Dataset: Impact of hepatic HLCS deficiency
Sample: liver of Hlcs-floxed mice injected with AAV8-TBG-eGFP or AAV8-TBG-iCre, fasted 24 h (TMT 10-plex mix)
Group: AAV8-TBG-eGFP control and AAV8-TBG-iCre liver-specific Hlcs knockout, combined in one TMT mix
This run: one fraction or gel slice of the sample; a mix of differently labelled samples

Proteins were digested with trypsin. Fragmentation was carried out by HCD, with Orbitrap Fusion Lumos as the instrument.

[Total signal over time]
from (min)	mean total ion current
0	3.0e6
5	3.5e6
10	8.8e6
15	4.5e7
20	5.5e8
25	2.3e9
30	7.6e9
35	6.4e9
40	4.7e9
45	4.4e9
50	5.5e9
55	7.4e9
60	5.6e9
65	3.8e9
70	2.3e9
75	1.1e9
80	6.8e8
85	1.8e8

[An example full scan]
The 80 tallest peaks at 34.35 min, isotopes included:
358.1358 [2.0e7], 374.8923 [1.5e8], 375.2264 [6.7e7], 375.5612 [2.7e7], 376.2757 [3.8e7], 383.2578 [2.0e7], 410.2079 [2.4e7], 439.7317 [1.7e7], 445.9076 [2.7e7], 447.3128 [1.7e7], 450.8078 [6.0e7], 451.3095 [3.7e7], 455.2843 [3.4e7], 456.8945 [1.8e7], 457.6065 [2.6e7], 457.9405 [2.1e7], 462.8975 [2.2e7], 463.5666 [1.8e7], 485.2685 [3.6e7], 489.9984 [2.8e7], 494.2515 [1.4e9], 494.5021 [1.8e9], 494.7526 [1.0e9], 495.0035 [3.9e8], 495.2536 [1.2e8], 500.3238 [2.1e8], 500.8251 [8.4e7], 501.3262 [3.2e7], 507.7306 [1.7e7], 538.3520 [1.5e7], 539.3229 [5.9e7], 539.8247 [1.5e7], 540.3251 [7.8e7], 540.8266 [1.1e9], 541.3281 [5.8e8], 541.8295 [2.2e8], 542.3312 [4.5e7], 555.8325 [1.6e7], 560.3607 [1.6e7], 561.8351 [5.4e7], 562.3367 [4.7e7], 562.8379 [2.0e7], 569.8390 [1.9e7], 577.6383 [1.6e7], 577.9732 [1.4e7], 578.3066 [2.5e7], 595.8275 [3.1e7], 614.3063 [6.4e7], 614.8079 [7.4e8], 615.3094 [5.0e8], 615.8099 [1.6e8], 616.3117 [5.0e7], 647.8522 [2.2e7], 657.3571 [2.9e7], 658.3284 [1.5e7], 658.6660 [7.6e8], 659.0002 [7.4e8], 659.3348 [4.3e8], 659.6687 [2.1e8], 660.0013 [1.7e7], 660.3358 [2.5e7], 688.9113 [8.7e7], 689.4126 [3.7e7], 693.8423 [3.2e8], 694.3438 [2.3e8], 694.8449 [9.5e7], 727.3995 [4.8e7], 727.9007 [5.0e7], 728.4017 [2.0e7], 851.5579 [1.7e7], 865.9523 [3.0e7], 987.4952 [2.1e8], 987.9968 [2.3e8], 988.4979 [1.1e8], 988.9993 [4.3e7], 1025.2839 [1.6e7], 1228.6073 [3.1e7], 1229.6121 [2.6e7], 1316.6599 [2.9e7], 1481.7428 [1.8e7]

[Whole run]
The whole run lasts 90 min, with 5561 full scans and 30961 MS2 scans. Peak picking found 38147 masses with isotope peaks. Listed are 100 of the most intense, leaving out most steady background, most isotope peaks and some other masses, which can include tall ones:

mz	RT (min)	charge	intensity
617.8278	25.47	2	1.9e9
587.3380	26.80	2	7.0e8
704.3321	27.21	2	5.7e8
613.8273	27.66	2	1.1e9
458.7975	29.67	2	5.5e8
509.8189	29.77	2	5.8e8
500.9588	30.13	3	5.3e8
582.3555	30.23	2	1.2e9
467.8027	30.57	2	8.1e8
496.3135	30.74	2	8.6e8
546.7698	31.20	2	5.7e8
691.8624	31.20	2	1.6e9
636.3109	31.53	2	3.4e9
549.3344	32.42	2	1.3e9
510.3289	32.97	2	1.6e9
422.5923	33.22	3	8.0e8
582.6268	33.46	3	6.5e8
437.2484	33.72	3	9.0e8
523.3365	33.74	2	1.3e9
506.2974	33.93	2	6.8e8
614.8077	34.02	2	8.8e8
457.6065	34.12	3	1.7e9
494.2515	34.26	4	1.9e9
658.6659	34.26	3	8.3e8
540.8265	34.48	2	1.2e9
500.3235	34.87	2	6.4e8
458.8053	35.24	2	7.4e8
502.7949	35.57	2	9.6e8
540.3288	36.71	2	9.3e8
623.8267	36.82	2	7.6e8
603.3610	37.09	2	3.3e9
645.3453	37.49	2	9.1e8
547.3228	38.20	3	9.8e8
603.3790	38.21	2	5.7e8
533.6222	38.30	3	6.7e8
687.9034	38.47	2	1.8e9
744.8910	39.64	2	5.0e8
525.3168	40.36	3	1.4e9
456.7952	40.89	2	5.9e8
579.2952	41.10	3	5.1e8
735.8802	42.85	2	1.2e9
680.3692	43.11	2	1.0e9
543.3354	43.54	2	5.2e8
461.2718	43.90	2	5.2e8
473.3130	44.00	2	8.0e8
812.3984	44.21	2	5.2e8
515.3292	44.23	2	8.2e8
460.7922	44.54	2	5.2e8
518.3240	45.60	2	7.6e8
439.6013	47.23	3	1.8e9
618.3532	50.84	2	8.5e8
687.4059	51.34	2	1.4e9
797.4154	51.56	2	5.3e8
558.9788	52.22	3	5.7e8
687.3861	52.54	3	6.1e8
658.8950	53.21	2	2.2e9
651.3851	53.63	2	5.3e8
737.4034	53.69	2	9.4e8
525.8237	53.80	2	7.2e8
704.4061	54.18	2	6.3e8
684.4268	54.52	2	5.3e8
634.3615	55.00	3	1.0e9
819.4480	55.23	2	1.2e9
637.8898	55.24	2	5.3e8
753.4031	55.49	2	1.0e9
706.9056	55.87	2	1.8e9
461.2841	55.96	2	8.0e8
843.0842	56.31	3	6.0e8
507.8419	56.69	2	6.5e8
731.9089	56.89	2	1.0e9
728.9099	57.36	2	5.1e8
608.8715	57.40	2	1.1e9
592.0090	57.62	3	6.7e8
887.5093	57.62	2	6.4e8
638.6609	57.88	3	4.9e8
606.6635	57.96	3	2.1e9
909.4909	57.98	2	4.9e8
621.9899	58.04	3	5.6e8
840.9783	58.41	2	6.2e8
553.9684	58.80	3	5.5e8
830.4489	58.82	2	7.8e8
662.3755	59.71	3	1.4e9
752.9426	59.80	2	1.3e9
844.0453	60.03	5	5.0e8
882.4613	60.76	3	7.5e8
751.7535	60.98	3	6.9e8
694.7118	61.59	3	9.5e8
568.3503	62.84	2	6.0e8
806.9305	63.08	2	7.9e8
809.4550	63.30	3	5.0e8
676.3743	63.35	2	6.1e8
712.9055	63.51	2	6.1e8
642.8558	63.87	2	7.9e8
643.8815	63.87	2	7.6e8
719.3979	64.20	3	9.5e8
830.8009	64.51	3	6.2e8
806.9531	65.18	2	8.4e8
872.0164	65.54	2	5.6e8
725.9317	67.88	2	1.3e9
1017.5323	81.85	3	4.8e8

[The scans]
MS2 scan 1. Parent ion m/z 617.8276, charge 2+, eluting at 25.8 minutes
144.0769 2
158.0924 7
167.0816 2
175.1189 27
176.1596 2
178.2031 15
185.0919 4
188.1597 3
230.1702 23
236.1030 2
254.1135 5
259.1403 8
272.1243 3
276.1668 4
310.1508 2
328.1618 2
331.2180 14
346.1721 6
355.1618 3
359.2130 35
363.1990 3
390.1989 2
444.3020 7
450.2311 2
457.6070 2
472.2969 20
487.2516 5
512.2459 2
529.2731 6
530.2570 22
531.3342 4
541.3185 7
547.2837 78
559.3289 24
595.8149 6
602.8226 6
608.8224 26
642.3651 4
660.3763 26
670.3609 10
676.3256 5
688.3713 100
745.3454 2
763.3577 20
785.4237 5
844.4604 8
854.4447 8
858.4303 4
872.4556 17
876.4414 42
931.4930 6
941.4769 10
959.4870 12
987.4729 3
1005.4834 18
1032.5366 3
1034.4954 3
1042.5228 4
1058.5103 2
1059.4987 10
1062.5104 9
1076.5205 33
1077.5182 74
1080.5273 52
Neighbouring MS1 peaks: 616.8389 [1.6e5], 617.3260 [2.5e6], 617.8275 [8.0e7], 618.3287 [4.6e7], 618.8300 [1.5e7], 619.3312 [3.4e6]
Suggested sequence: (tmt)-ELSEPSSTR
Conf.: very high
Fragment assignments:
144.0769 2 ?
158.0924 7 y1-NH3
167.0816 2 int(PS-H2O)
175.1189 27 y1
176.1596 2 ?
178.2031 15 ?
185.0919 4 int(PS)
188.1597 3 ?
230.1702 23 cleaved tag
236.1030 2 ?
254.1135 5 int(PSS-H2O)
259.1403 8 y2-NH3
272.1243 3 int(PSS)
276.1668 4 y2
310.1508 2 ?
328.1618 2 ?
331.2180 14 a1
346.1721 6 y3-NH3
355.1618 3 ?
359.2130 35 b1
363.1990 3 y3
390.1989 2 ?
444.3020 7 a2
450.2311 2 y4
457.6070 2 ?
472.2969 20 b2
487.2516 5 ?
512.2459 2 ?
529.2731 6 y5-H2O
530.2570 22 y5-NH3
531.3342 4 a3
541.3185 7 b3-H2O
547.2837 78 y5
559.3289 24 b3
595.8149 6 ?
602.8226 6 ?
608.8224 26 precursor-H2O 2+
642.3651 4 ?
660.3763 26 a4
670.3609 10 b4-H2O
676.3256 5 y6
688.3713 100 b4
745.3454 2 y7-H2O
763.3577 20 y7
785.4237 5 b5
844.4604 8 a6
854.4447 8 b6-H2O
858.4303 4 y8-H2O
872.4556 17 b6
876.4414 42 y8
931.4930 6 a7
941.4769 10 b7-H2O
959.4870 12 b7
987.4729 3 ?
1005.4834 18 ?
1032.5366 3 ?
1034.4954 3 ?
1042.5228 4 b8-H2O
1058.5103 2 ?
1059.4987 10 ?
1062.5104 9 ?
1076.5205 33 ?
1077.5182 74 ?
1080.5273 52 ?

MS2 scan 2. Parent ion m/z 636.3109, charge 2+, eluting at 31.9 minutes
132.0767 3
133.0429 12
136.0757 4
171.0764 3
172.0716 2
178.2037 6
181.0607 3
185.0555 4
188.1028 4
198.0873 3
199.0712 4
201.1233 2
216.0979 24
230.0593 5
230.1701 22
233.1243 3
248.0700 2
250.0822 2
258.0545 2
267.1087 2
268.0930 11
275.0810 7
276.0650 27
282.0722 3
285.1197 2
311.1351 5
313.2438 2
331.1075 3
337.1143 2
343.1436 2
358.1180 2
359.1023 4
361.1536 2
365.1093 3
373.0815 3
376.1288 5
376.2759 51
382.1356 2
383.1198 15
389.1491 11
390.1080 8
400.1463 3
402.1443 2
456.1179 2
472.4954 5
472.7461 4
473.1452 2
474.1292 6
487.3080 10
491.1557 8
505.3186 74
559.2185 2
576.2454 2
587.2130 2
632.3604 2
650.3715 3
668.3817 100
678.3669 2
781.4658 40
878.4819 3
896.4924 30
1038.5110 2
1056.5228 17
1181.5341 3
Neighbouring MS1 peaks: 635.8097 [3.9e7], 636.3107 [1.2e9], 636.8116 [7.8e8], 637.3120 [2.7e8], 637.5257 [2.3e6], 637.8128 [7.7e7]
Suggested sequence: TNC(cam)DLYEK(tmt)
Conf.: very high
Fragment assignments:
132.0767 3 ?
133.0429 12 imm. C(cam)
136.0757 4 imm. Y
171.0764 3 ?
172.0716 2 ?
178.2037 6 ?
181.0607 3 ?
185.0555 4 ?
188.1028 4 a2
198.0873 3 b2-H2O
199.0712 4 b2-NH3
201.1233 2 ?
216.0979 24 b2
230.0593 5 ?
230.1701 22 cleaved tag
233.1243 3 ?
248.0700 2 int(C(cam)D-CO)
250.0822 2 ?
258.0545 2 ?
267.1087 2 ?
268.0930 11 ?
275.0810 7 int(NC(cam))
276.0650 27 int(C(cam)D)
282.0722 3 ?
285.1197 2 ?
311.1351 5 ?
313.2438 2 ?
331.1075 3 ?
337.1143 2 ?
343.1436 2 ?
358.1180 2 b3-H2O
359.1023 4 b3-NH3
361.1536 2 ?
365.1093 3 ?
373.0815 3 ?
376.1288 5 b3
376.2759 51 y1
382.1356 2 ?
383.1198 15 ?
389.1491 11 int(C(cam)DL)
390.1080 8 int(NC(cam)D)
400.1463 3 ?
402.1443 2 ?
456.1179 2 ?
472.4954 5 ?
472.7461 4 ?
473.1452 2 b4-H2O
474.1292 6 b4-NH3
487.3080 10 y2-H2O
491.1557 8 b4
505.3186 74 y2
559.2185 2 ?
576.2454 2 ?
587.2130 2 b5-NH3
632.3604 2 ?
650.3715 3 y3-H2O
668.3817 100 y3
678.3669 2 ?
781.4658 40 y4
878.4819 3 y5-H2O
896.4924 30 y5
1038.5110 2 y6-H2O
1056.5228 17 y6
1181.5341 3 ?

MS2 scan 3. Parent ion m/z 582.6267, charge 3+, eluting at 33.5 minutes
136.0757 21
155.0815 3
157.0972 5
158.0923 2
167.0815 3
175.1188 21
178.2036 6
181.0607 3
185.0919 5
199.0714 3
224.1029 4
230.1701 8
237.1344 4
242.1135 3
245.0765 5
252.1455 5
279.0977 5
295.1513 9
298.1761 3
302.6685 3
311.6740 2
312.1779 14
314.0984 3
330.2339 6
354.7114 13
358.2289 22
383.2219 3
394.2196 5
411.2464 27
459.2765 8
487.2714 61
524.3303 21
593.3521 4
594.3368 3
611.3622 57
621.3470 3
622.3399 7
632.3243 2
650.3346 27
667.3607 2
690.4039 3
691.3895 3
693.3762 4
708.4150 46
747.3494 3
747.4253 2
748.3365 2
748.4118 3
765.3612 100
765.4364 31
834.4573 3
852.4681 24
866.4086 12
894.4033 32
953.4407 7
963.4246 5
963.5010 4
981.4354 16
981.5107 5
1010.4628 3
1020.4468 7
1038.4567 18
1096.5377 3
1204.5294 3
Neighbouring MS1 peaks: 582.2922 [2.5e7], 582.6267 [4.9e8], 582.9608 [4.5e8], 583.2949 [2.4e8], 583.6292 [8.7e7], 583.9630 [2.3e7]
Suggested sequence: (tmt)-QEYDESGPSIVHR
Conf.: very high
Fragment assignments:
136.0757 21 imm. Y
155.0815 3 int(GP)
157.0972 5 int(PS-CO)
158.0923 2 y1-NH3
167.0815 3 int(PS-H2O)
175.1188 21 y1
178.2036 6 ?
181.0607 3 ?
185.0919 5 int(PS)
199.0714 3 ?
224.1029 4 int(SGP-H2O)
230.1701 8 cleaved tag
237.1344 4 int(VH)
242.1135 3 int(SGP)
245.0765 5 int(DE)
252.1455 5 ?
279.0977 5 int(YD)
295.1513 9 y2-NH3
298.1761 3 int(PSI)
302.6685 3 ?
311.6740 2 ?
312.1779 14 y2
314.0984 3 ?
330.2339 6 a1
354.7114 13 y6 2+
358.2289 22 b1
383.2219 3 y7 2+
394.2196 5 y3-NH3
411.2464 27 y3
459.2765 8 a2
487.2714 61 b2
524.3303 21 y4
593.3521 4 y5-H2O
594.3368 3 y5-NH3
611.3622 57 y5
621.3470 3 ?
622.3399 7 a3
632.3243 2 b3-H2O
650.3346 27 b3
667.3607 2 ?
690.4039 3 y6-H2O
691.3895 3 y6-NH3
693.3762 4 ?
708.4150 46 y6
747.3494 3 b4-H2O
747.4253 2 y7-H2O
748.3365 2 b4-NH3
748.4118 3 y7-NH3
765.3612 100 b4
765.4364 31 y7
834.4573 3 y8-H2O
852.4681 24 y8
866.4086 12 a5
894.4033 32 b5
953.4407 7 a6
963.4246 5 b6-H2O
963.5010 4 y9-H2O
981.4354 16 b6
981.5107 5 y9
1010.4628 3 a7
1020.4468 7 b7-H2O
1038.4567 18 b7
1096.5377 3 y10
1204.5294 3 b9-H2O

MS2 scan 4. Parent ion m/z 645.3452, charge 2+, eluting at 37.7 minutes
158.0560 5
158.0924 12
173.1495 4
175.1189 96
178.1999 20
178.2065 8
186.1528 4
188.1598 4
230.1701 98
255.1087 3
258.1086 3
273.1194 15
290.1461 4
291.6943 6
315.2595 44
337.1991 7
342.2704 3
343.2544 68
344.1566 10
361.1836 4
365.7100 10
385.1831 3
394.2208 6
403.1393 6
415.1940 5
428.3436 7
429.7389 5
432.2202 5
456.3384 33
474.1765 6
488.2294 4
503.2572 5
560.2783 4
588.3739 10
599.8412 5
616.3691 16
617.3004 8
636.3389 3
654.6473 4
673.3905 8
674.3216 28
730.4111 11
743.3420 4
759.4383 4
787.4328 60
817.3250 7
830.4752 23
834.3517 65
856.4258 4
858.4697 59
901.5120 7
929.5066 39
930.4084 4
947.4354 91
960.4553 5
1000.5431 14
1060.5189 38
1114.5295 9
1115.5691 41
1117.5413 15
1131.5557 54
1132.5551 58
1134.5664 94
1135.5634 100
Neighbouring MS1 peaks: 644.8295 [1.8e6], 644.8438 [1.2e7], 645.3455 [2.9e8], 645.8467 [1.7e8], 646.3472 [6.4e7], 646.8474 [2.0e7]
Suggested sequence: (tmt)-LLC(cam)GGGAAADR
Conf.: very high
Fragment assignments:
158.0560 5 ?
158.0924 12 y1-NH3
173.1495 4 ?
175.1189 96 y1
178.1999 20 ?
178.2065 8 ?
186.1528 4 ?
188.1598 4 ?
230.1701 98 cleaved tag
255.1087 3 ?
258.1086 3 int(AAD)
273.1194 15 y2-NH3
290.1461 4 y2
291.6943 6 ?
315.2595 44 a1
337.1991 7 ?
342.2704 3 ?
343.2544 68 b1
344.1566 10 y3-NH3
361.1836 4 y3
365.7100 10 ?
385.1831 3 ?
394.2208 6 ?
403.1393 6 ?
415.1940 5 y4-NH3
428.3436 7 a2
429.7389 5 ?
432.2202 5 y4
456.3384 33 b2
474.1765 6 ?
488.2294 4 ?
503.2572 5 y5
560.2783 4 y6
588.3739 10 a3
599.8412 5 ?
616.3691 16 b3
617.3004 8 y7
636.3389 3 precursor-H2O 2+
654.6473 4 ?
673.3905 8 b4
674.3216 28 y8
730.4111 11 b5
743.3420 4 ?
759.4383 4 a6
787.4328 60 b6
817.3250 7 y9-NH3
830.4752 23 a7
834.3517 65 y9
856.4258 4 ?
858.4697 59 b7
901.5120 7 a8
929.5066 39 b8
930.4084 4 y10-NH3
947.4354 91 y10
960.4553 5 ?
1000.5431 14 b9
1060.5189 38 ?
1114.5295 9 ?
1115.5691 41 b10
1117.5413 15 ?
1131.5557 54 ?
1132.5551 58 ?
1134.5664 94 ?
1135.5634 100 ?

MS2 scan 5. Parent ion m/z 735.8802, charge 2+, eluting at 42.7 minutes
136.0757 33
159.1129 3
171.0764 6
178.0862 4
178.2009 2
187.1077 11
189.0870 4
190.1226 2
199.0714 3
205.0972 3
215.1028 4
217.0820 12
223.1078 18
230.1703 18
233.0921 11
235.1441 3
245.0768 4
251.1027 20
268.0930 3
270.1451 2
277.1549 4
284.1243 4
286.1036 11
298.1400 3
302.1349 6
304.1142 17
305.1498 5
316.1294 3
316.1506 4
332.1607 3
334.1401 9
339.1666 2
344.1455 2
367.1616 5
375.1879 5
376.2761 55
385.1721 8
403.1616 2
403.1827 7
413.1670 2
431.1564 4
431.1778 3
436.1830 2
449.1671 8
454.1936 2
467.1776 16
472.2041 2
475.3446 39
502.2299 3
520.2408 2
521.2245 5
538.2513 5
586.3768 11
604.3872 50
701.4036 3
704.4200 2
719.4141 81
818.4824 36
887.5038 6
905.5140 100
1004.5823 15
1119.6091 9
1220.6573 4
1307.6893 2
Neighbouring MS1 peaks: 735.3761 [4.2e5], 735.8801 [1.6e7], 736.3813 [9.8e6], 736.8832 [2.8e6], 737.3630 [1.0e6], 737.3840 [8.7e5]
Suggested sequence: YSTDVSVDEVK(tmt)
Conf.: very high
Fragment assignments:
136.0757 33 imm. Y
159.1129 3 int(VS-CO)
171.0764 6 int(ST-H2O)
178.0862 4 ?
178.2009 2 ?
187.1077 11 int(VS)
189.0870 4 int(ST)
190.1226 2 ?
199.0714 3 int(TD-H2O)
205.0972 3 ?
215.1028 4 int(DV)
217.0820 12 int(TD)
223.1078 18 a2
230.1703 18 cleaved tag
233.0921 11 b2-H2O
235.1441 3 ?
245.0768 4 int(DE)
251.1027 20 b2
268.0930 3 ?
270.1451 2 ?
277.1549 4 ?
284.1243 4 int(DVS-H2O)
286.1036 11 int(STD-H2O)
298.1400 3 int(TDV-H2O)
302.1349 6 int(DVS)
304.1142 17 int(STD)
305.1498 5 ?
316.1294 3 ?
316.1506 4 int(TDV)
332.1607 3 ?
334.1401 9 b3-H2O
339.1666 2 ?
344.1455 2 int(VDE)
367.1616 5 ?
375.1879 5 ?
376.2761 55 y1
385.1721 8 ?
403.1616 2 ?
403.1827 7 int(STDV)
413.1670 2 ?
431.1564 4 ?
431.1778 3 int(SVDE)
436.1830 2 ?
449.1671 8 b4-H2O
454.1936 2 ?
467.1776 16 b4
472.2041 2 ?
475.3446 39 y2
502.2299 3 ?
520.2408 2 ?
521.2245 5 ?
538.2513 5 ?
586.3768 11 y3-H2O
604.3872 50 y3
701.4036 3 y4-H2O
704.4200 2 ?
719.4141 81 y4
818.4824 36 y5
887.5038 6 y6-H2O
905.5140 100 y6
1004.5823 15 y7
1119.6091 9 y8
1220.6573 4 y9
1307.6893 2 y10

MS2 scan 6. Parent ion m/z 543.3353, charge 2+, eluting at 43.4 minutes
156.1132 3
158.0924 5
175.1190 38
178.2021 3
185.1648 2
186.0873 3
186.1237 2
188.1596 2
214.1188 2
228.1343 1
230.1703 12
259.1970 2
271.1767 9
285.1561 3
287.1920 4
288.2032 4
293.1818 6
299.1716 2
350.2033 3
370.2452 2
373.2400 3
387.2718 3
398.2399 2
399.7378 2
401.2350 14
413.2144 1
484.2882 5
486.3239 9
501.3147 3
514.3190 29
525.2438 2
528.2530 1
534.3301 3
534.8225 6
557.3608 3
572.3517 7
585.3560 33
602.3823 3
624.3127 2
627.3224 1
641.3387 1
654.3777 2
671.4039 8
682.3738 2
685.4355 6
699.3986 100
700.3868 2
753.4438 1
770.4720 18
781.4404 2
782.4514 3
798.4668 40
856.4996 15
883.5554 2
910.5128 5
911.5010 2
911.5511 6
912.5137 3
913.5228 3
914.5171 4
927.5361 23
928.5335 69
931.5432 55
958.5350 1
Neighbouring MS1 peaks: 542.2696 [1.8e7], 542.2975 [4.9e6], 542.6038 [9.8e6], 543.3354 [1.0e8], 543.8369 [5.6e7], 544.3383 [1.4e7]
Suggested sequence: (tmt)-GNLANVIR
Conf.: very high
Fragment assignments:
156.1132 3 ?
158.0924 5 y1-NH3
175.1190 38 y1
178.2021 3 ?
185.1648 2 ?
186.0873 3 int(AN)
186.1237 2 int(NV-CO)
188.1596 2 ?
214.1188 2 int(NV)
228.1343 1 int(NL)
230.1703 12 cleaved tag
259.1970 2 a1
271.1767 9 y2-NH3
285.1561 3 int(ANV)
287.1920 4 b1
288.2032 4 y2
293.1818 6 ?
299.1716 2 int(NLA)
350.2033 3 ?
370.2452 2 y3-NH3
373.2400 3 a2
387.2718 3 y3
398.2399 2 int(LANV)
399.7378 2 ?
401.2350 14 b2
413.2144 1 int(NLAN)
484.2882 5 y4-NH3
486.3239 9 a3
501.3147 3 y4
514.3190 29 b3
525.2438 2 ?
528.2530 1 ?
534.3301 3 precursor-H2O 2+
534.8225 6 precursor-NH3 2+
557.3608 3 a4
572.3517 7 y5
585.3560 33 b4
602.3823 3 ?
624.3127 2 ?
627.3224 1 ?
641.3387 1 ?
654.3777 2 ?
671.4039 8 a5
682.3738 2 b5-NH3
685.4355 6 y6
699.3986 100 b5
700.3868 2 ?
753.4438 1 ?
770.4720 18 a6
781.4404 2 b6-NH3
782.4514 3 y7-NH3
798.4668 40 b6
856.4996 15 ?
883.5554 2 a7
910.5128 5 ?
911.5010 2 ?
911.5511 6 b7
912.5137 3 ?
913.5228 3 ?
914.5171 4 ?
927.5361 23 ?
928.5335 69 ?
931.5432 55 ?
958.5350 1 ?

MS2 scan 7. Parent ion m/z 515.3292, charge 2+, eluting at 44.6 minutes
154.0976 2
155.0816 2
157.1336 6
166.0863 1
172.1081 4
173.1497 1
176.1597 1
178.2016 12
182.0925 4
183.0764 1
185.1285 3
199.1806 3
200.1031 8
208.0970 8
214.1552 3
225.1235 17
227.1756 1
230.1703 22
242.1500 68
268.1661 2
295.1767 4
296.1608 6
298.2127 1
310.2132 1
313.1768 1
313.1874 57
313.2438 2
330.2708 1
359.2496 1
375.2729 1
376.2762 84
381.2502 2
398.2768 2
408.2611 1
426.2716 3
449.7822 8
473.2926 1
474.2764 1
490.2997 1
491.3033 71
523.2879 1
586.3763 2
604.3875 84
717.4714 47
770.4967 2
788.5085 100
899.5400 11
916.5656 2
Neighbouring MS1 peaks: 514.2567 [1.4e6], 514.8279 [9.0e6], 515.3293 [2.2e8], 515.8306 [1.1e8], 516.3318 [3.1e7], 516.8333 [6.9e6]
Suggested sequence: IQALLDK(tmt)
Conf.: very high
Fragment assignments:
154.0976 2 ?
155.0816 2 ?
157.1336 6 int(AL-CO)
166.0863 1 ?
172.1081 4 int(QA-CO)
173.1497 1 ?
176.1597 1 ?
178.2016 12 ?
182.0925 4 ?
183.0764 1 ?
185.1285 3 int(AL)
199.1806 3 int(LL-CO)
200.1031 8 int(QA)
208.0970 8 ?
214.1552 3 a2
225.1235 17 b2-NH3
227.1756 1 int(LL)
230.1703 22 cleaved tag
242.1500 68 b2
268.1661 2 ?
295.1767 4 b3-H2O
296.1608 6 b3-NH3
298.2127 1 int(ALL)
310.2132 1 ?
313.1768 1 ?
313.1874 57 b3
313.2438 2 ?
330.2708 1 ?
359.2496 1 y1-NH3
375.2729 1 ?
376.2762 84 y1
381.2502 2 ?
398.2768 2 a4
408.2611 1 b4-H2O
426.2716 3 b4
449.7822 8 y6-H2O 2+
473.2926 1 y2-H2O
474.2764 1 y2-NH3
490.2997 1 ?
491.3033 71 y2
523.2879 1 ?
586.3763 2 y3-H2O
604.3875 84 y3
717.4714 47 y4
770.4967 2 y5-H2O
788.5085 100 y5
899.5400 11 y6-NH3
916.5656 2 y6

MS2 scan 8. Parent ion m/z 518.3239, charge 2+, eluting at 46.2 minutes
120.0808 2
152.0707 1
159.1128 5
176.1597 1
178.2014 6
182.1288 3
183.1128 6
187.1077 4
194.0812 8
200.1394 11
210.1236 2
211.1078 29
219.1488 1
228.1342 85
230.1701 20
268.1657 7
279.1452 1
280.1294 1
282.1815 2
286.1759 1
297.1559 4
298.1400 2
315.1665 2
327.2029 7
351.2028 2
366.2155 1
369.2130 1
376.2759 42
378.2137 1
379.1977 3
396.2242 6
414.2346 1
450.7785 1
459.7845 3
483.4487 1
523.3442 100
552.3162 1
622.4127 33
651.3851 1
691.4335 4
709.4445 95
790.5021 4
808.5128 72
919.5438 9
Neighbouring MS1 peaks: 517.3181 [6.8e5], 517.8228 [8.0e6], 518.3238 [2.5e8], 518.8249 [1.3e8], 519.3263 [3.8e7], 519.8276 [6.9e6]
Suggested sequence: VQVSVFK(tmt)
Conf.: very high
Fragment assignments:
120.0808 2 imm. F
152.0707 1 ?
159.1128 5 int(VS-CO)
176.1597 1 ?
178.2014 6 ?
182.1288 3 ?
183.1128 6 ?
187.1077 4 int(VS)
194.0812 8 ?
200.1394 11 a2
210.1236 2 b2-H2O
211.1078 29 b2-NH3
219.1488 1 ?
228.1342 85 b2
230.1701 20 cleaved tag
268.1657 7 int(VSV-H2O)
279.1452 1 ?
280.1294 1 ?
282.1815 2 ?
286.1759 1 int(VSV)
297.1559 4 int(QVS-H2O)
298.1400 2 ?
315.1665 2 int(QVS)
327.2029 7 b3
351.2028 2 ?
366.2155 1 ?
369.2130 1 ?
376.2759 42 y1
378.2137 1 ?
379.1977 3 ?
396.2242 6 b4-H2O
414.2346 1 b4
450.7785 1 ?
459.7845 3 y6-H2O 2+
483.4487 1 ?
523.3442 100 y2
552.3162 1 ?
622.4127 33 y3
651.3851 1 ?
691.4335 4 y4-H2O
709.4445 95 y4
790.5021 4 y5-H2O
808.5128 72 y5
919.5438 9 y6-NH3

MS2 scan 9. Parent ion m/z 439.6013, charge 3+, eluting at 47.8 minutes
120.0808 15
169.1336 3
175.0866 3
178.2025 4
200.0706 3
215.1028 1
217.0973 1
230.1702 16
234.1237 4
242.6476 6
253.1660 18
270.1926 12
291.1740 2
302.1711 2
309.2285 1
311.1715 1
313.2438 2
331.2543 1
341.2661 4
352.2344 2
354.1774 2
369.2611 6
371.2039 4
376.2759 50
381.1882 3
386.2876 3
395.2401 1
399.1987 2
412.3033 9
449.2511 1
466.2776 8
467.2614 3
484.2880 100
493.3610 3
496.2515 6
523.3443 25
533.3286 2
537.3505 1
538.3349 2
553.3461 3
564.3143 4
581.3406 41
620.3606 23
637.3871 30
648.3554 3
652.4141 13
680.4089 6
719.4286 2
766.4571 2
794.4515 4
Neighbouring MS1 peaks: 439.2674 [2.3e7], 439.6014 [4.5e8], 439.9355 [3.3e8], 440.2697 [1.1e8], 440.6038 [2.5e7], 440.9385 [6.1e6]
Suggested sequence: LRVDPVNFK(tmt)
Conf.: very high
Fragment assignments:
120.0808 15 imm. F
169.1336 3 ?
175.0866 3 ?
178.2025 4 ?
200.0706 3 ?
215.1028 1 int(VD)
217.0973 1 ?
230.1702 16 cleaved tag
234.1237 4 ?
242.6476 6 b4 2+
253.1660 18 b2-NH3
270.1926 12 b2
291.1740 2 b5 2+
302.1711 2 ?
309.2285 1 ?
311.1715 1 int(PVN)
313.2438 2 ?
331.2543 1 ?
341.2661 4 a3
352.2344 2 b3-NH3
354.1774 2 ?
369.2611 6 b3
371.2039 4 int(RVD)
376.2759 50 y1
381.1882 3 ?
386.2876 3 ?
395.2401 1 ?
399.1987 2 ?
412.3033 9 ?
449.2511 1 ?
466.2776 8 b4-H2O
467.2614 3 b4-NH3
484.2880 100 b4
493.3610 3 ?
496.2515 6 ?
523.3443 25 y2
533.3286 2 ?
537.3505 1 ?
538.3349 2 ?
553.3461 3 a5
564.3143 4 b5-NH3
581.3406 41 b5
620.3606 23 y3-NH3
637.3871 30 y3
648.3554 3 ?
652.4141 13 a6
680.4089 6 b6
719.4286 2 y4-NH3
766.4571 2 a7
794.4515 4 b7

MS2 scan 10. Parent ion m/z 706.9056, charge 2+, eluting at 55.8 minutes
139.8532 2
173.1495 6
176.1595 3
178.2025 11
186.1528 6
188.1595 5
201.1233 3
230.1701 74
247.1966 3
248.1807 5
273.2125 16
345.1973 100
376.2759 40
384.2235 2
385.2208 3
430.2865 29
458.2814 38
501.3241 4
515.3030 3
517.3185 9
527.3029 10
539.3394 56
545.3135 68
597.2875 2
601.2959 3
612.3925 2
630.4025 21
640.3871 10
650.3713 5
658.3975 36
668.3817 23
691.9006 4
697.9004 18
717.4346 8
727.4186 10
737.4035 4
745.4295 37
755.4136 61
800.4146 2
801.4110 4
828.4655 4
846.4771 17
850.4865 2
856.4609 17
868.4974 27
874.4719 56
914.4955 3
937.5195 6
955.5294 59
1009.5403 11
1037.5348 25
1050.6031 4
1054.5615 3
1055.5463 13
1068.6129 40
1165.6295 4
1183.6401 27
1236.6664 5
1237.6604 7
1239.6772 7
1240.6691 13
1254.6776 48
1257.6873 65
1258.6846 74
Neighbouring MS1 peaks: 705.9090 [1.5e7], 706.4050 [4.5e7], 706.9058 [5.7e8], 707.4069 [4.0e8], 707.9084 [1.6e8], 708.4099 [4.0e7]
Suggested sequence: (tmt)-DISLSEYK(tmt)
Conf.: very high
Fragment assignments:
139.8532 2 ?
173.1495 6 ?
176.1595 3 ?
178.2025 11 ?
186.1528 6 ?
188.1595 5 ?
201.1233 3 int(IS)
230.1701 74 cleaved tag
247.1966 3 ?
248.1807 5 ?
273.2125 16 ?
345.1973 100 b1
376.2759 40 y1
384.2235 2 ?
385.2208 3 ?
430.2865 29 a2
458.2814 38 b2
501.3241 4 ?
515.3030 3 ?
517.3185 9 a3
527.3029 10 b3-H2O
539.3394 56 y2
545.3135 68 b3
597.2875 2 ?
601.2959 3 ?
612.3925 2 ?
630.4025 21 a4
640.3871 10 b4-H2O
650.3713 5 y3-H2O
658.3975 36 b4
668.3817 23 y3
691.9006 4 ?
697.9004 18 precursor-H2O 2+
717.4346 8 a5
727.4186 10 b5-H2O
737.4035 4 y4-H2O
745.4295 37 b5
755.4136 61 y4
800.4146 2 ?
801.4110 4 ?
828.4655 4 ?
846.4771 17 a6
850.4865 2 y5-H2O
856.4609 17 b6-H2O
868.4974 27 y5
874.4719 56 b6
914.4955 3 ?
937.5195 6 y6-H2O
955.5294 59 y6
1009.5403 11 a7
1037.5348 25 b7
1050.6031 4 y7-H2O
1054.5615 3 ?
1055.5463 13 ?
1068.6129 40 y7
1165.6295 4 ?
1183.6401 27 ?
1236.6664 5 ?
1237.6604 7 ?
1239.6772 7 ?
1240.6691 13 ?
1254.6776 48 ?
1257.6873 65 ?
1258.6846 74 ?

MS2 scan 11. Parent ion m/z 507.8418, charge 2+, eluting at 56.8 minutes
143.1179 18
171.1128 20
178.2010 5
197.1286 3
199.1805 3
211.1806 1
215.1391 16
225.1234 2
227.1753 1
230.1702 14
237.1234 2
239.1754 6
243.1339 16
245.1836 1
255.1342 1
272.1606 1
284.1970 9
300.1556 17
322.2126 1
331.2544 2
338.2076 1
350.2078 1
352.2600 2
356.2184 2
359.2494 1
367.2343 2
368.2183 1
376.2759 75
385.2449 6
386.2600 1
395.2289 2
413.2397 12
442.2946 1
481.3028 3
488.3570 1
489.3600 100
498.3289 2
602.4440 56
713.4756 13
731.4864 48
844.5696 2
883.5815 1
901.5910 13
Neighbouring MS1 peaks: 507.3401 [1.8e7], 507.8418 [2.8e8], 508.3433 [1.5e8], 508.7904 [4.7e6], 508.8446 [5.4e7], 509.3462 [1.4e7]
Suggested sequence: (ac)-TVLGILK(tmt)
Conf.: very high
Fragment assignments:
143.1179 18 int(LG-CO)
171.1128 20 int(LG)
178.2010 5 ?
197.1286 3 ?
199.1805 3 int(IL-CO)
211.1806 1 ?
215.1391 16 a2
225.1234 2 b2-H2O
227.1753 1 int(IL)
230.1702 14 cleaved tag
237.1234 2 ?
239.1754 6 ?
243.1339 16 b2
245.1836 1 ?
255.1342 1 ?
272.1606 1 ?
284.1970 9 int(LGI)
300.1556 17 ?
322.2126 1 ?
331.2544 2 ?
338.2076 1 b3-H2O
350.2078 1 ?
352.2600 2 ?
356.2184 2 b3
359.2494 1 y1-NH3
367.2343 2 ?
368.2183 1 ?
376.2759 75 y1
385.2449 6 a4
386.2600 1 ?
395.2289 2 b4-H2O
413.2397 12 b4
442.2946 1 ?
481.3028 3 ?
488.3570 1 ?
489.3600 100 y2
498.3289 2 ?
602.4440 56 y3
713.4756 13 ?
731.4864 48 ?
844.5696 2 ?
883.5815 1 ?
901.5910 13 ?

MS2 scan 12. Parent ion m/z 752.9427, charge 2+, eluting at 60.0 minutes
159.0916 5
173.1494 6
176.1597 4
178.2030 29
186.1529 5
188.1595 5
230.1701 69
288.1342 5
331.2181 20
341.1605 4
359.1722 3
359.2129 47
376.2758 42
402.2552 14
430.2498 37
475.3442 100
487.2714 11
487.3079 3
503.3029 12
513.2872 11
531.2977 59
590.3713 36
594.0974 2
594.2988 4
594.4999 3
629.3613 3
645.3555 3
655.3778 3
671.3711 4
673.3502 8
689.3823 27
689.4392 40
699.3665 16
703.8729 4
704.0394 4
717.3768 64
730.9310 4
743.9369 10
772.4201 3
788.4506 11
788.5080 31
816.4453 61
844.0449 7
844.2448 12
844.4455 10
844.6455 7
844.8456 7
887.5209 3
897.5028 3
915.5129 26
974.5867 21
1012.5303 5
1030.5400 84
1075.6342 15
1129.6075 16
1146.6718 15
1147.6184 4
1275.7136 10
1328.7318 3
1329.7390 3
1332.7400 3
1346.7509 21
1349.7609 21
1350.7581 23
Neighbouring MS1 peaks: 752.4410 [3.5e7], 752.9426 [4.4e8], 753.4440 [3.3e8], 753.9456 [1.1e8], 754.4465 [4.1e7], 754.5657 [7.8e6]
Suggested sequence: (tmt)-EATWVVDVK(tmt)
Conf.: very high
Fragment assignments:
159.0916 5 imm. W
173.1494 6 ?
176.1597 4 ?
178.2030 29 ?
186.1529 5 ?
188.1595 5 ?
230.1701 69 cleaved tag
288.1342 5 int(TW)
331.2181 20 a1
341.1605 4 int(ATW-H2O)
359.1722 3 int(ATW)
359.2129 47 b1
376.2758 42 y1
402.2552 14 a2
430.2498 37 b2
475.3442 100 y2
487.2714 11 ?
487.3079 3 ?
503.3029 12 a3
513.2872 11 b3-H2O
531.2977 59 b3
590.3713 36 y3
594.0974 2 ?
594.2988 4 ?
594.4999 3 ?
629.3613 3 ?
645.3555 3 ?
655.3778 3 ?
671.3711 4 ?
673.3502 8 ?
689.3823 27 a4
689.4392 40 y4
699.3665 16 b4-H2O
703.8729 4 ?
704.0394 4 ?
717.3768 64 b4
730.9310 4 ?
743.9369 10 precursor-H2O 2+
772.4201 3 ?
788.4506 11 a5
788.5080 31 y5
816.4453 61 b5
844.0449 7 ?
844.2448 12 ?
844.4455 10 ?
844.6455 7 ?
844.8456 7 ?
887.5209 3 a6
897.5028 3 b6-H2O
915.5129 26 b6
974.5867 21 y6
1012.5303 5 b7-H2O
1030.5400 84 b7
1075.6342 15 y7
1129.6075 16 b8
1146.6718 15 y8
1147.6184 4 ?
1275.7136 10 ?
1328.7318 3 ?
1329.7390 3 ?
1332.7400 3 ?
1346.7509 21 ?
1349.7609 21 ?
1350.7581 23 ?

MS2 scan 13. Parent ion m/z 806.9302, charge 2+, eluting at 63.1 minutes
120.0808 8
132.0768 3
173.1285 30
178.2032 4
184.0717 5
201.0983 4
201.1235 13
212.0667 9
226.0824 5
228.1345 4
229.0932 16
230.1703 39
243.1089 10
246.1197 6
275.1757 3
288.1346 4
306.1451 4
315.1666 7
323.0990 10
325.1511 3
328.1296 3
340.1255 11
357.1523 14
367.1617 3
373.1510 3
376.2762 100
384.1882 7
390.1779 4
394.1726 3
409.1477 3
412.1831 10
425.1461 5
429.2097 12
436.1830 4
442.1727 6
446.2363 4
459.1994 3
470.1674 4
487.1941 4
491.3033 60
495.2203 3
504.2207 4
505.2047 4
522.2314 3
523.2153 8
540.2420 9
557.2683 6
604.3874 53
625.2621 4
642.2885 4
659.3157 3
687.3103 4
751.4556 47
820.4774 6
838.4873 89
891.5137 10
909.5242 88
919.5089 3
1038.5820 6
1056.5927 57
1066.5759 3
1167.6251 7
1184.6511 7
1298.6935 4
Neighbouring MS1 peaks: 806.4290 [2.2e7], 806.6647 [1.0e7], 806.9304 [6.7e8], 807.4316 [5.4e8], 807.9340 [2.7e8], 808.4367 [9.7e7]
Suggested sequence: SLNNQFASFIDK(tmt)
Conf.: very high
Fragment assignments:
120.0808 8 imm. F
132.0768 3 ?
173.1285 30 a2
178.2032 4 ?
184.0717 5 ?
201.0983 4 int(NN-CO)
201.1235 13 b2
212.0667 9 ?
226.0824 5 ?
228.1345 4 int(LN)
229.0932 16 int(NN)
230.1703 39 cleaved tag
243.1089 10 int(NQ)
246.1197 6 ?
275.1757 3 ?
288.1346 4 int(FAS-H2O)
306.1451 4 int(FAS)
315.1666 7 b3
323.0990 10 ?
325.1511 3 ?
328.1296 3 ?
340.1255 11 ?
357.1523 14 int(NNQ)
367.1617 3 ?
373.1510 3 ?
376.2762 100 y1
384.1882 7 ?
390.1779 4 int(NQF)
394.1726 3 ?
409.1477 3 ?
412.1831 10 b4-NH3
425.1461 5 ?
429.2097 12 b4
436.1830 4 ?
442.1727 6 ?
446.2363 4 ?
459.1994 3 ?
470.1674 4 ?
487.1941 4 ?
491.3033 60 y2
495.2203 3 ?
504.2207 4 int(NNQF)
505.2047 4 ?
522.2314 3 ?
523.2153 8 ?
540.2420 9 b5-NH3
557.2683 6 b5
604.3874 53 y3
625.2621 4 ?
642.2885 4 ?
659.3157 3 ?
687.3103 4 b6-NH3
751.4556 47 y4
820.4774 6 y5-H2O
838.4873 89 y5
891.5137 10 y6-H2O
909.5242 88 y6
919.5089 3 ?
1038.5820 6 y7-H2O
1056.5927 57 y7
1066.5759 3 ?
1167.6251 7 y8-NH3
1184.6511 7 y8
1298.6935 4 y9

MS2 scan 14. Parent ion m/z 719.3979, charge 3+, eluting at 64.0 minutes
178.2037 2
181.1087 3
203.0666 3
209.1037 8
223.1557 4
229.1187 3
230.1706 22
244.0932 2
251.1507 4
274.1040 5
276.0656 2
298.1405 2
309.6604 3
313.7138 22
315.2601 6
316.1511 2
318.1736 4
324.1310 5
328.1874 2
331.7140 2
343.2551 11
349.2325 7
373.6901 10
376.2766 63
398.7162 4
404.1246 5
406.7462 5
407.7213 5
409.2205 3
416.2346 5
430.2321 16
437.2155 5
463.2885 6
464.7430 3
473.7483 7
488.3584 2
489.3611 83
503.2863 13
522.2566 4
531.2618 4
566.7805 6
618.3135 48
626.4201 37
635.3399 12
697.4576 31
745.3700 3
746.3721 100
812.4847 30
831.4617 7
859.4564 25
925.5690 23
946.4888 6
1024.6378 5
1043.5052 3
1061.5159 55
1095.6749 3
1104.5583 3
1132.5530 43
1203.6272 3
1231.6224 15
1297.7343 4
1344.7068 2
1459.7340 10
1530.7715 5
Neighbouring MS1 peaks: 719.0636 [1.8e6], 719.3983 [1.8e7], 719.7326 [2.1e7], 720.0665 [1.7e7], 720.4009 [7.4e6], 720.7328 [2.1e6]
Suggested sequence: (tmt)-IC(cam)DQISDAVLDAHLK(tmt)
Conf.: very high
Fragment assignments:
178.2037 2 ?
181.1087 3 int(AH-CO)
203.0666 3 int(SD)
209.1037 8 int(AH)
223.1557 4 int(HL-CO)
229.1187 3 int(LD)
230.1706 22 cleaved tag
244.0932 2 int(DQ)
251.1507 4 int(HL)
274.1040 5 int(SDA)
276.0656 2 int(C(cam)D)
298.1405 2 int(ISD-H2O)
309.6604 3 ?
313.7138 22 y3 2+
315.2601 6 a1
316.1511 2 int(ISD)
318.1736 4 ?
324.1310 5 int(DAH)
328.1874 2 int(VLD)
331.7140 2 ?
343.2551 11 b1
349.2325 7 y4 2+
373.6901 10 ?
376.2766 63 y1
398.7162 4 ?
404.1246 5 int(C(cam)DQ)
406.7462 5 y5 2+
407.7213 5 ?
409.2205 3 ?
416.2346 5 ?
430.2321 16 ?
437.2155 5 int(LDAH)
463.2885 6 y6 2+
464.7430 3 ?
473.7483 7 ?
488.3584 2 ?
489.3611 83 y2
503.2863 13 b2
522.2566 4 ?
531.2618 4 ?
566.7805 6 ?
618.3135 48 b3
626.4201 37 y3
635.3399 12 ?
697.4576 31 y4
745.3700 3 ?
746.3721 100 b4
812.4847 30 y5
831.4617 7 a5
859.4564 25 b5
925.5690 23 y6
946.4888 6 b6
1024.6378 5 y7
1043.5052 3 b7-H2O
1061.5159 55 b7
1095.6749 3 y8
1104.5583 3 a8
1132.5530 43 b8
1203.6272 3 a9
1231.6224 15 b9
1297.7343 4 y10
1344.7068 2 b10
1459.7340 10 b11
1530.7715 5 b12

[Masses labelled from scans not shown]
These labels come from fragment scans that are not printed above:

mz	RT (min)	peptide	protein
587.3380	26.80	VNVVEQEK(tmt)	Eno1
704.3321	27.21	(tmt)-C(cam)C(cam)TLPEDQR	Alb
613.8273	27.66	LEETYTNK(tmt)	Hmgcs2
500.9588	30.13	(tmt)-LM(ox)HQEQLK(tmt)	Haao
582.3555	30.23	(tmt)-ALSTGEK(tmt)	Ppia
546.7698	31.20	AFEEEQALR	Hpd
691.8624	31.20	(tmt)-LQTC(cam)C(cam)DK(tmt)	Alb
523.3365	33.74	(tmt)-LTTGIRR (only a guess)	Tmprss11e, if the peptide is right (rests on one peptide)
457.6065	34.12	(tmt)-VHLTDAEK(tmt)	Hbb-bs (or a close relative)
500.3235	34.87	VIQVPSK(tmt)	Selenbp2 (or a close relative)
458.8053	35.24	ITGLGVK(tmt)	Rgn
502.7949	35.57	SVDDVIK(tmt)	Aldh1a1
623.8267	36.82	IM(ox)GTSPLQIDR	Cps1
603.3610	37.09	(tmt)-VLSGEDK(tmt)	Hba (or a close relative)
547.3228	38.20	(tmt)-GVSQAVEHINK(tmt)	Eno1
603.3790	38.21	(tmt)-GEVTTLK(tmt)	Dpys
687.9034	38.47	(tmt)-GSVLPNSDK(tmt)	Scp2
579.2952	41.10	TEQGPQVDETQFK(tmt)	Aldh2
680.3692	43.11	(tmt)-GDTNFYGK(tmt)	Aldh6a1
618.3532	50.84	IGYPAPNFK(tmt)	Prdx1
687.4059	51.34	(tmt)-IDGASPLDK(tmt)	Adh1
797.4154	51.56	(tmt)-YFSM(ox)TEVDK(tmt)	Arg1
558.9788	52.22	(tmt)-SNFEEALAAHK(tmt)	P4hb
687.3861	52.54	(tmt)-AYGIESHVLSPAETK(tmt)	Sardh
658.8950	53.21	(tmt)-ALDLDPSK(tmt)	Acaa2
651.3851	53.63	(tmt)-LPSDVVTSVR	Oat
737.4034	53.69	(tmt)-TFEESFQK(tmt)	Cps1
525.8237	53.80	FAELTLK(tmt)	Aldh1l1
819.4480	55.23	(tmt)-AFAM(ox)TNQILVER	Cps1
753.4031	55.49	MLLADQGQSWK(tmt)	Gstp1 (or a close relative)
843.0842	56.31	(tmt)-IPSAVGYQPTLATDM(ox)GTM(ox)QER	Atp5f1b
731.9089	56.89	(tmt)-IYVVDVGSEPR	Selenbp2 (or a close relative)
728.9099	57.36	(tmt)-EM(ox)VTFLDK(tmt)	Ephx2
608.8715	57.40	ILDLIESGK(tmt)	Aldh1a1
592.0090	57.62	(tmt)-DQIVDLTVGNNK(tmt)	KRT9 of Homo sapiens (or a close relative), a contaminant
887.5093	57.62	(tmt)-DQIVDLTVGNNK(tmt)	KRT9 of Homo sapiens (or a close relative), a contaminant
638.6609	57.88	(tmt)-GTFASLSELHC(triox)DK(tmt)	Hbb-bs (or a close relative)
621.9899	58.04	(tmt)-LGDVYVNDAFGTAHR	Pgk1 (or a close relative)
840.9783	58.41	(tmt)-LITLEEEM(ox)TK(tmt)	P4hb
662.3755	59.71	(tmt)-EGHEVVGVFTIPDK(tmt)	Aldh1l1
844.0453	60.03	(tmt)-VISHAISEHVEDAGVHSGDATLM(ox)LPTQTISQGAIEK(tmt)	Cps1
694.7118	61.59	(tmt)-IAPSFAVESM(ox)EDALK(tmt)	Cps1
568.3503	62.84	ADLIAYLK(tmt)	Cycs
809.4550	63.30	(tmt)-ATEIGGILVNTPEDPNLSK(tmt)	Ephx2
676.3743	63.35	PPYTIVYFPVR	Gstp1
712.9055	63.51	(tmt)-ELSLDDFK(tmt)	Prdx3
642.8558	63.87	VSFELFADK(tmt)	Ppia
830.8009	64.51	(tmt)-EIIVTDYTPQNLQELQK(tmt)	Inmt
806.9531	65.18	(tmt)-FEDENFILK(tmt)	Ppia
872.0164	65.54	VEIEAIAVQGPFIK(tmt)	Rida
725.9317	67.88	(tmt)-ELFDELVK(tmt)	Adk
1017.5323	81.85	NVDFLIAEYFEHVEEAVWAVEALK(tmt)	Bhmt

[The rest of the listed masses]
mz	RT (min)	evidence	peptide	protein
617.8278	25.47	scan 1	(tmt)-ELSEPSSTR	Cps1
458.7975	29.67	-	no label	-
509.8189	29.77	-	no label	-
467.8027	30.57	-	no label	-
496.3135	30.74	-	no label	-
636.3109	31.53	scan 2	TNC(cam)DLYEK(tmt)	Alb
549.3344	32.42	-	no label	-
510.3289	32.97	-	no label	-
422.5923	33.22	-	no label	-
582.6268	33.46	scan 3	(tmt)-QEYDESGPSIVHR	Actb (or a close relative)
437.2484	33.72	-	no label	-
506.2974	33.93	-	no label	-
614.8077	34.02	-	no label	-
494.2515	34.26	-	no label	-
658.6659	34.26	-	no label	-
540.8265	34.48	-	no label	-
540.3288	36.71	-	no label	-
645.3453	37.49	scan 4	(tmt)-LLC(cam)GGGAAADR	Aldh2
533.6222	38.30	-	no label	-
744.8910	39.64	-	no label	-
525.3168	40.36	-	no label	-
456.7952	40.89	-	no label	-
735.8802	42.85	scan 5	YSTDVSVDEVK(tmt)	Glud1
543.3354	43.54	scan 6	(tmt)-GNLANVIR	Slc25a5 (or a close relative)
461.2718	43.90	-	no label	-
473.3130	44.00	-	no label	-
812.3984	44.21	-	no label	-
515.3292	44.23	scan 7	IQALLDK(tmt)	Cat
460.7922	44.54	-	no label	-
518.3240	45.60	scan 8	VQVSVFK(tmt)	Ass1
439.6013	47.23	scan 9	LRVDPVNFK(tmt)	Hba (or a close relative)
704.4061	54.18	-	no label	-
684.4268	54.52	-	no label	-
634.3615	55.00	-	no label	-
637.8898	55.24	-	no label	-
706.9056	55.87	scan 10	(tmt)-DISLSEYK(tmt)	Prdx1
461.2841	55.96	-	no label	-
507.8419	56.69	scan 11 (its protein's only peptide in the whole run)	(ac)-TVLGILK(tmt)	Wdr83os (rests on one peptide)
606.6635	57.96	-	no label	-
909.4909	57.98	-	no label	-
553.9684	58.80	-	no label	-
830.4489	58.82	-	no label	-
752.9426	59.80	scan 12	(tmt)-EATWVVDVK(tmt)	Scp2
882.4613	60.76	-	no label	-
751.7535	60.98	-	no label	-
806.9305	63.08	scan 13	SLNNQFASFIDK(tmt)	KRT1 of Homo sapiens (or a close relative), a contaminant
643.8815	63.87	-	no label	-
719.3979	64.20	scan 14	(tmt)-IC(cam)DQISDAVLDAHLK(tmt)	Mat1a

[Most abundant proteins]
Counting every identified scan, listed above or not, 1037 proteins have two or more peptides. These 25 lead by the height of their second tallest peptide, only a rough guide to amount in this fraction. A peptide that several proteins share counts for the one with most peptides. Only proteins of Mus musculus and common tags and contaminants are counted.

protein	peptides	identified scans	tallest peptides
Hemoglobin subunit alpha (Hba, P01942)	14	69	3.3e9 1.8e9 2.2e8
Albumin (Alb, P07724)	26	84	3.4e9 1.6e9 5.7e8
Sterol carrier protein 2 (Scp2, P32020)	9	64	1.8e9 1.3e9 2.3e8
Carbamoyl-phosphate synthase [ammonia], mitochondrial (Cps1, Q8C196)	42	187	1.9e9 1.2e9 9.5e8
Aldehyde dehydrogenase 1A1 (Aldh1a1, P24549)	9	32	1.1e9 9.6e8 1.5e8
Peroxiredoxin-1 (Prdx1, P35700)	6	26	1.8e9 8.5e8 5.3e8
Peptidyl-prolyl cis-trans isomerase A (Ppia, P17742)	3	16	1.2e9 8.4e8 7.9e8
Cytosolic 10-formyltetrahydrofolate dehydrogenase (Aldh1l1, Q8R0Y6)	20	73	1.4e9 7.2e8 3.6e8
Alpha-enolase (Eno1, P17182)	9	34	9.8e8 7.0e8 1.2e8
Selenium-binding protein 2 (Selenbp2, Q63836)	12	32	1.0e9 6.4e8 1.9e8
Glutathione S-transferase P 1 (Gstp1, P19157)	10	47	1.0e9 6.1e8 3.9e8
Protein disulfide-isomerase (P4hb, P09103)	10	57	6.2e8 5.7e8 2.8e8
Aldehyde dehydrogenase, mitochondrial (Aldh2, P47738)	12	44	9.1e8 5.1e8 2.9e8
Bifunctional epoxide hydrolase 2 (Ephx2, P34914)	6	17	5.1e8 5.0e8 5.3e7
Beta-globin (Hbb-bs, A8DUK4)	13	136	1.7e9 4.9e8 1.6e8
Glutathione S-transferase Mu 1 (Gstm1, P10649)	10	26	4.7e8 4.2e8 1.5e8
Keratin, type II cytoskeletal 1 (KRT1, P04264, Homo sapiens), a common contaminant	21	61	7.9e8 3.9e8 1.5e8
Fructose-bisphosphate aldolase B (Aldob, Q91Y97)	9	31	4.0e8 3.9e8 1.1e8
Phosphoglycerate kinase 1 (Pgk1, P09411)	6	18	5.6e8 3.9e8 9.9e7
Glutamate dehydrogenase 1, mitochondrial (Glud1, P26443)	6	33	1.2e9 3.7e8 1.0e8
Endoplasmin (Hsp90b1, P08113)	5	17	4.3e8 3.7e8 1.3e8
Methylmalonate-semialdehyde/malonate-semialdehyde dehydrogenase [acylating], mitochondrial (Aldh6a1, Q9EQ20)	12	33	1.0e9 3.6e8 2.0e8
Indolethylamine N-methyltransferase (Inmt, P40936)	5	15	6.2e8 3.6e8 7.5e7
Fatty acid-binding protein, liver (Fabp1, P12710)	5	62	4.1e8 3.5e8 3.6e7
ATP synthase F(1) complex subunit alpha, mitochondrial (Atp5f1a, Q03265)	10	20	9.9e8 3.4e8 3.0e8